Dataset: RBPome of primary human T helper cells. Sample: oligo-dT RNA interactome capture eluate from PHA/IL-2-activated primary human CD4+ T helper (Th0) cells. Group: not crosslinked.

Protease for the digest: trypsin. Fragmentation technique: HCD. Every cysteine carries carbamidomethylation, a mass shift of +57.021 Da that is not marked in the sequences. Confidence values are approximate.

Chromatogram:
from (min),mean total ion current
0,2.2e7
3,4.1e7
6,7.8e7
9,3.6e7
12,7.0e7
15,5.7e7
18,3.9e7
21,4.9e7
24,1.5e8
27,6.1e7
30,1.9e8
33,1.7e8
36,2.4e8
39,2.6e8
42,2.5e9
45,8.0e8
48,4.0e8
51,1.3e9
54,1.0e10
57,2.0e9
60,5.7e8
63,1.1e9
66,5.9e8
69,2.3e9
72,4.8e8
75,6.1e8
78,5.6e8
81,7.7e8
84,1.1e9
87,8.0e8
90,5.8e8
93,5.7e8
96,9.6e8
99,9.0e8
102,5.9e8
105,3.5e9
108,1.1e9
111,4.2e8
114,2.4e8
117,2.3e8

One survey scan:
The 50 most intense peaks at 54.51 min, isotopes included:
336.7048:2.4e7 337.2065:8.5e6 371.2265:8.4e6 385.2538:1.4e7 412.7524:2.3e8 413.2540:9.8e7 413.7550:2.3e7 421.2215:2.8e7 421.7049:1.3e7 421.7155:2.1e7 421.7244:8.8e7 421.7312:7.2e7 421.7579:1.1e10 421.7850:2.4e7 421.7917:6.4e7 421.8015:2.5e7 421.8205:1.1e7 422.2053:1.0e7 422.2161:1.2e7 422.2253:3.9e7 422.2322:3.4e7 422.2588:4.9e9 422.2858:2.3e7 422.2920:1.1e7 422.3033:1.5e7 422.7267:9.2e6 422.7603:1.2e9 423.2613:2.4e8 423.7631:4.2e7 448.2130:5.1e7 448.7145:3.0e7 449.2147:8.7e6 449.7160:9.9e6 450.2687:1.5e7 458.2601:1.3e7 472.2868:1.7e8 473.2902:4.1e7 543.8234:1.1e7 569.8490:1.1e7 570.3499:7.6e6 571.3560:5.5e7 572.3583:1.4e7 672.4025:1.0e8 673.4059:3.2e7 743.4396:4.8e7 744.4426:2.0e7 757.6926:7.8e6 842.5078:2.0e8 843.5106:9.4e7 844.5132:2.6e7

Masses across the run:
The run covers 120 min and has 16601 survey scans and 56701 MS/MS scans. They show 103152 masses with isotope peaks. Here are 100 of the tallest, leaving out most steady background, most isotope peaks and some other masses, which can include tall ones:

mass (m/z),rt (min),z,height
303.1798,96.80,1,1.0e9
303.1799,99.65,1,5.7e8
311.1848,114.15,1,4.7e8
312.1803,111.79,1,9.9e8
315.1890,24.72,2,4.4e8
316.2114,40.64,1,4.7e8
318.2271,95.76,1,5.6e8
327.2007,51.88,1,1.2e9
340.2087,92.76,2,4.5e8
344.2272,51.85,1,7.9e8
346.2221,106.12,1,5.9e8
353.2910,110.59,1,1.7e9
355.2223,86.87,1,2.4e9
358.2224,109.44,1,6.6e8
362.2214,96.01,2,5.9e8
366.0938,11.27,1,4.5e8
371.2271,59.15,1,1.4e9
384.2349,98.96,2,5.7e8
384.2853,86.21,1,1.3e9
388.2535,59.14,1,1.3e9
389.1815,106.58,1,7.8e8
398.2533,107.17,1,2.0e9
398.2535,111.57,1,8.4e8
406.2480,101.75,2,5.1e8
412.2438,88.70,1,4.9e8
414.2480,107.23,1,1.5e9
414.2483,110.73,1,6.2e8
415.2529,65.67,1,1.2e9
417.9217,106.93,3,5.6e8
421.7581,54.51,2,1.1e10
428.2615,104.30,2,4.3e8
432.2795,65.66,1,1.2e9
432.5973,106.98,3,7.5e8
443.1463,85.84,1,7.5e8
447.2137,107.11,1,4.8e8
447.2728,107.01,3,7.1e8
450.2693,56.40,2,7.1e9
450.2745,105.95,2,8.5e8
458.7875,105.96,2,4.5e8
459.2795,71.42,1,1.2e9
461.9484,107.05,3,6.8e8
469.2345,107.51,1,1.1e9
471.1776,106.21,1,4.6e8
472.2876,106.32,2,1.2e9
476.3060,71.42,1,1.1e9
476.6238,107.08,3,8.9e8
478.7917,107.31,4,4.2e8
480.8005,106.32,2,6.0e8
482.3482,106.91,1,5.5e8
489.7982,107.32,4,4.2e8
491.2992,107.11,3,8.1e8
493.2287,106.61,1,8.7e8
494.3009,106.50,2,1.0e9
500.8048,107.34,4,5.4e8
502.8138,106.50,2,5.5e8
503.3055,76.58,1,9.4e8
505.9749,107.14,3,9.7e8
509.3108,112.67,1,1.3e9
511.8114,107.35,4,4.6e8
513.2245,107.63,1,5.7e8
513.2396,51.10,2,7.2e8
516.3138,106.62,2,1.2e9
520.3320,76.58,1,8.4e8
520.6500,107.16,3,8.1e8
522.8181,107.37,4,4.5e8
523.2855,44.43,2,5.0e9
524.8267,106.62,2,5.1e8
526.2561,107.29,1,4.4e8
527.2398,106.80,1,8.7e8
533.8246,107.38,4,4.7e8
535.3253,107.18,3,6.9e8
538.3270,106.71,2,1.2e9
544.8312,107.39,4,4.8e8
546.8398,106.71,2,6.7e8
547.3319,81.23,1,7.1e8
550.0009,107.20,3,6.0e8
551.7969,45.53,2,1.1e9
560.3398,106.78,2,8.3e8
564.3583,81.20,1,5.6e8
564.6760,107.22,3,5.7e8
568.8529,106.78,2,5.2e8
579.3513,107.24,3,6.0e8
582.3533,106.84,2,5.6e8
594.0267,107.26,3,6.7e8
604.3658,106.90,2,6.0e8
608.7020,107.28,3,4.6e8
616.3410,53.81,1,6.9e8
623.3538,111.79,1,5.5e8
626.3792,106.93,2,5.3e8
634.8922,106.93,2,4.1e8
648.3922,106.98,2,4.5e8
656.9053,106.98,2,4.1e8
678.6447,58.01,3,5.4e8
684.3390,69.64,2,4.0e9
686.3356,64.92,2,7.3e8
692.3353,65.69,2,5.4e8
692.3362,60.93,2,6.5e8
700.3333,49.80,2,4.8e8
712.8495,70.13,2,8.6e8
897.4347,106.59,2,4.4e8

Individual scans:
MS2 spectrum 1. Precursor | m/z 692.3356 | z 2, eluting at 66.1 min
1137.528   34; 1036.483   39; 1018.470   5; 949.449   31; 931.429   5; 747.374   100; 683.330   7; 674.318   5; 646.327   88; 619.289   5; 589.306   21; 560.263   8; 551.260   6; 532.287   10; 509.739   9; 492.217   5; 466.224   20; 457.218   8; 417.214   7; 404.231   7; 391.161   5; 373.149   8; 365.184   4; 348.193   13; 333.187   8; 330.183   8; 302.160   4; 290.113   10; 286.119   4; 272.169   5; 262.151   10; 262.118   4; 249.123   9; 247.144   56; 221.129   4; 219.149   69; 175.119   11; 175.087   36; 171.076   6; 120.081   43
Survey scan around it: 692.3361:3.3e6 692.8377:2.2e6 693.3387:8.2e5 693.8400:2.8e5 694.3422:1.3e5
Labelled peaks:
175.119: y1
262.151: y2
333.187: y3
532.287: y6
589.306: y7
646.327: y8
747.374: y9
949.449: y10
1036.483: y11
1137.528: y12
247.144: b2
348.193: b3
365.184: y9-H2O++
466.224: y10-H2O++
1018.470: y11-H2O
509.739: y11-H2O++
560.263: y12-H2O++
330.183: b3-H2O
417.214: b4-H2O
619.289: b5-H2O
219.149: a2
683.330: prec-H2O++
221.129: FT-CO internal
249.123: FT internal
262.118: SW[Oxidation]-CO internal
290.113: SW[Oxidation] internal
373.149: TSW[Oxidation]-H2O internal
391.161: TSW[Oxidation] internal
120.081: F immonium
Candidate sequences:
  VFTSW[Oxidation]TGGGAAASR, 90%

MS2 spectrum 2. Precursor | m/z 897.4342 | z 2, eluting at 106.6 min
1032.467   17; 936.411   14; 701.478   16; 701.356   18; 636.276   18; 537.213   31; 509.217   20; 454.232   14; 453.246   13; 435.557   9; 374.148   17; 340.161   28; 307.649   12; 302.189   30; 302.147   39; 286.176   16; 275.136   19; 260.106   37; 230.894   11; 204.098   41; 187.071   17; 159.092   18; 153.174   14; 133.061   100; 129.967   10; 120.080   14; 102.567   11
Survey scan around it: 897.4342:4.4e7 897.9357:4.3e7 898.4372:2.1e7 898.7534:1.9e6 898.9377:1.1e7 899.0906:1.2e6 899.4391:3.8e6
Labelled peaks:
133.061: y1
204.098: y2
275.136: y3
260.106: b2
374.148: b3
537.213: b4
636.276: b5
936.411: b7
187.071: y2-NH3
1032.467: b8-NH3
509.217: a4
286.176: TIA internal
159.092: W immonium
Candidate sequences:
  VCNYVNWIQQTIAAN, 99%

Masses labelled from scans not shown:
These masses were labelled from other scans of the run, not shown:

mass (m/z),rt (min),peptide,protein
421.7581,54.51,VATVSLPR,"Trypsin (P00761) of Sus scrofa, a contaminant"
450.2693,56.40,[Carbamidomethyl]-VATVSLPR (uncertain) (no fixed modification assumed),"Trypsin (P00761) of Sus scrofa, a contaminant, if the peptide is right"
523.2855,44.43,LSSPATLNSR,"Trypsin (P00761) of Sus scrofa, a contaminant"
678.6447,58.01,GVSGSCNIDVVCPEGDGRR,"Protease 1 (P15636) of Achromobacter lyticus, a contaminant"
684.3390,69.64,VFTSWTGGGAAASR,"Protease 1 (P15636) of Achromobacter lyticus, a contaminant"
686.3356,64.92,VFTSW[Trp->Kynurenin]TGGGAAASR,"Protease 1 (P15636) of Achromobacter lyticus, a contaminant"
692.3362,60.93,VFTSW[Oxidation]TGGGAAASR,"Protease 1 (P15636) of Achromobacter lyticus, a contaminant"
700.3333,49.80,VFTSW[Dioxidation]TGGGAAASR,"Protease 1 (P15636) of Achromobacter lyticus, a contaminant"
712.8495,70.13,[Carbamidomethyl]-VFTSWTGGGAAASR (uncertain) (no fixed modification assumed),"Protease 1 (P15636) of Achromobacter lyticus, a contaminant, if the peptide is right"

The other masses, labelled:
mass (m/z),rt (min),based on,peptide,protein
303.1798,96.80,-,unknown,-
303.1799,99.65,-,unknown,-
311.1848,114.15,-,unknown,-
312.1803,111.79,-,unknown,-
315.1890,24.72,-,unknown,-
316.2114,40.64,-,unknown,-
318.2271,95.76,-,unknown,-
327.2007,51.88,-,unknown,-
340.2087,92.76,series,"probably a PEG-type polymer or detergent, one of a series with steps of C2H4O",-
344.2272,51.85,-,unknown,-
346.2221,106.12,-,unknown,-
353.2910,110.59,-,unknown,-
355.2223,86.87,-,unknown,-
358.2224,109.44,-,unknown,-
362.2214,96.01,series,"probably a PEG-type polymer or detergent, one of a series with steps of C2H4O",-
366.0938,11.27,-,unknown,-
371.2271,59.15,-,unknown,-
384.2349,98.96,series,"probably a PEG-type polymer or detergent, one of a series with steps of C2H4O",-
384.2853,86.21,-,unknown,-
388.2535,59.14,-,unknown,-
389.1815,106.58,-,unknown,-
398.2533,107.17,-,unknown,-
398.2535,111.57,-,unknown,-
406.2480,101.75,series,"probably a PEG-type polymer or detergent, one of a series with steps of C2H4O",-
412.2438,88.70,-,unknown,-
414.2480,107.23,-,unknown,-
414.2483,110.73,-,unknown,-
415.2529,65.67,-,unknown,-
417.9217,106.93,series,"probably a PEG-type polymer or detergent, one of a series with steps of C2H4O",-
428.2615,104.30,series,"probably a PEG-type polymer or detergent, one of a series with steps of C2H4O",-
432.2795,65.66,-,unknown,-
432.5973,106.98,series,"probably a PEG-type polymer or detergent, one of a series with steps of C2H4O",-
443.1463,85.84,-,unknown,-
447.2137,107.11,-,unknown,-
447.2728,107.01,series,"probably a PEG-type polymer or detergent, one of a series with steps of C2H4O",-
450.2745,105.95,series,"probably a PEG-type polymer or detergent, one of a series with steps of C2H4O",-
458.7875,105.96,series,"probably a PEG-type polymer or detergent, one of a series with steps of C2H4O",-
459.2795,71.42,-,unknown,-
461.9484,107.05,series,"probably a PEG-type polymer or detergent, one of a series with steps of C2H4O",-
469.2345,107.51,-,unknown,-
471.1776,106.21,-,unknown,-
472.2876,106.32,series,"probably a PEG-type polymer or detergent, one of a series with steps of C2H4O",-
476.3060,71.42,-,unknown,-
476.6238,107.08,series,"probably a PEG-type polymer or detergent, one of a series with steps of C2H4O",-
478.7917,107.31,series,"probably a PEG-type polymer or detergent, one of a series with steps of C2H4O",-
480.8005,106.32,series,"probably a PEG-type polymer or detergent, one of a series with steps of C2H4O",-
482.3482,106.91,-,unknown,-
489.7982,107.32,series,"probably a PEG-type polymer or detergent, one of a series with steps of C2H4O",-
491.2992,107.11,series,"probably a PEG-type polymer or detergent, one of a series with steps of C2H4O",-
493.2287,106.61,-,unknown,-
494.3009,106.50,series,"probably a PEG-type polymer or detergent, one of a series with steps of C2H4O",-
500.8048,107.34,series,"probably a PEG-type polymer or detergent, one of a series with steps of C2H4O",-
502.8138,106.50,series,"probably a PEG-type polymer or detergent, one of a series with steps of C2H4O",-
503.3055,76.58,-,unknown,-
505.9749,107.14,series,"probably a PEG-type polymer or detergent, one of a series with steps of C2H4O",-
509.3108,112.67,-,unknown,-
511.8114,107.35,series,"probably a PEG-type polymer or detergent, one of a series with steps of C2H4O",-
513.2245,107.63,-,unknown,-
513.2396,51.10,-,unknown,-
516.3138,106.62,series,"probably a PEG-type polymer or detergent, one of a series with steps of C2H4O",-
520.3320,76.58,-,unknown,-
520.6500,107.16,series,"probably a PEG-type polymer or detergent, one of a series with steps of C2H4O",-
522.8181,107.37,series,"probably a PEG-type polymer or detergent, one of a series with steps of C2H4O",-
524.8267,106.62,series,"probably a PEG-type polymer or detergent, one of a series with steps of C2H4O",-
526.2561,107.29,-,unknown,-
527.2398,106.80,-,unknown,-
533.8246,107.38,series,"probably a PEG-type polymer or detergent, one of a series with steps of C2H4O",-
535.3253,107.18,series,"probably a PEG-type polymer or detergent, one of a series with steps of C2H4O",-
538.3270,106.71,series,"probably a PEG-type polymer or detergent, one of a series with steps of C2H4O",-
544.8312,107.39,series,"probably a PEG-type polymer or detergent, one of a series with steps of C2H4O",-
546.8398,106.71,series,"probably a PEG-type polymer or detergent, one of a series with steps of C2H4O",-
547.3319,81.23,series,"probably a PEG-type polymer or detergent, one of a series with steps of C2H4O",-
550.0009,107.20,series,"probably a PEG-type polymer or detergent, one of a series with steps of C2H4O",-
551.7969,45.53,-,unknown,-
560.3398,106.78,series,"probably a PEG-type polymer or detergent, one of a series with steps of C2H4O",-
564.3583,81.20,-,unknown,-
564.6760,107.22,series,"probably a PEG-type polymer or detergent, one of a series with steps of C2H4O",-
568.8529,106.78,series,"probably a PEG-type polymer or detergent, one of a series with steps of C2H4O",-
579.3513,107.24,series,"probably a PEG-type polymer or detergent, one of a series with steps of C2H4O",-
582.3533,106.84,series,"probably a PEG-type polymer or detergent, one of a series with steps of C2H4O",-
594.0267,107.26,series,"probably a PEG-type polymer or detergent, one of a series with steps of C2H4O",-
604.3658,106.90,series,"probably a PEG-type polymer or detergent, one of a series with steps of C2H4O",-
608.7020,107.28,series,"probably a PEG-type polymer or detergent, one of a series with steps of C2H4O",-
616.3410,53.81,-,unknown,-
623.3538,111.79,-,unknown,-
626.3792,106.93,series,"probably a PEG-type polymer or detergent, one of a series with steps of C2H4O",-
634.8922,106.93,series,"probably a PEG-type polymer or detergent, one of a series with steps of C2H4O",-
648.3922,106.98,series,"probably a PEG-type polymer or detergent, one of a series with steps of C2H4O",-
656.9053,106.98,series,"probably a PEG-type polymer or detergent, one of a series with steps of C2H4O",-
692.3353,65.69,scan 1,VFTSW[Oxidation]TGGGAAASR,"Protease 1 (P15636) of Achromobacter lyticus, a contaminant"
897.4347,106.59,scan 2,VCNYVNWIQQTIAAN,"Trypsin (P00761) of Sus scrofa, a contaminant"

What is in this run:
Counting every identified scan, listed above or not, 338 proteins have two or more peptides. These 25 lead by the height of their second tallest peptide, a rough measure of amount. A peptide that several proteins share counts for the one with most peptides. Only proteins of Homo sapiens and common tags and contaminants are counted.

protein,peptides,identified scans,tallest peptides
"Trypsin (P00761, Sus scrofa), a common contaminant",20,143,1.1e10 5.0e9 4.4e8
"Protease 1 (P15636, Achromobacter lyticus), a common contaminant",50,352,4.0e9 1.1e9 5.4e8
"Keratin, type I cytoskeletal 10 (KRT10, P13645), a common contaminant",32,72,3.6e8 2.3e8 1.8e8
"Keratin, type II cytoskeletal 1 (KRT1, P04264), a common contaminant",31,81,3.5e8 2.2e8 1.3e8
"Keratin, type II cytoskeletal 2 epidermal (KRT2, P35908), a common contaminant",34,52,2.7e8 6.2e7 5.4e7
"Histone H4 (H4C1, P62805)",5,18,6.6e7 3.0e7 1.7e7
"Actin, cytoplasmic 2 (ACTG1, P63261)",25,63,8.6e7 2.8e7 2.2e7
"Histone H2A type 1-A (H2AC1, Q96QV6) (or a close relative)",6,15,3.6e7 2.7e7 1.7e7
"Histone H3.3 (H3-3A, P84243)",5,7,5.6e7 2.2e7 2.0e7
"Stress-70 protein, mitochondrial (HSPA9, P38646)",26,51,1.8e7 1.5e7 1.4e7
"Keratin, type I cytoskeletal 9 (KRT9, P35527), a common contaminant",15,42,6.2e7 1.5e7 1.2e7
"Keratin, type II cuticular Hb6 (KRT86, O43790), a common contaminant",21,30,1.4e7 1.2e7 8.7e6
"Histone H1.2 (H1-2, P16403)",11,16,1.6e7 1.2e7 6.5e6
"Histone H2B type 1-D (H2BC5, P58876) (or a close relative)",7,11,5.3e7 1.2e7 7.8e6
"Cofilin-1 (CFL1, P23528)",8,10,1.9e7 1.2e7 5.2e6
"Albumin (ALB, P02768)",24,36,1.2e7 1.1e7 8.0e6
"Large ribosomal subunit protein eL18 (RPL18, Q07020)",6,8,1.4e7 9.5e6 6.4e6
"Serine hydroxymethyltransferase, mitochondrial (SHMT2, P34897)",11,15,1.0e7 8.9e6 6.6e6
"Large ribosomal subunit protein uL13 (RPL13A, P40429)",6,12,1.4e7 8.5e6 6.6e6
"Keratin, type II cytoskeletal 5 (KRT5, P13647), a common contaminant",18,26,8.1e6 7.8e6 5.3e6
"Elongation factor Tu, mitochondrial (TUFM, P49411)",9,13,1.2e7 7.8e6 4.0e6
"Immunoglobulin G-binding protein A (spa, P38507, Staphylococcus aureus), a common contaminant",12,15,9.6e6 7.7e6 6.8e6
"Large ribosomal subunit protein eL13 (RPL13, P26373)",7,9,9.0e6 6.5e6 6.2e6
"Elongation factor 1-alpha 1 (EEF1A1, P68104) (or a close relative)",6,8,1.1e7 5.9e6 2.7e6
"Lon protease homolog, mitochondrial (LONP1, P36776)",11,13,1.1e7 5.5e6 3.5e6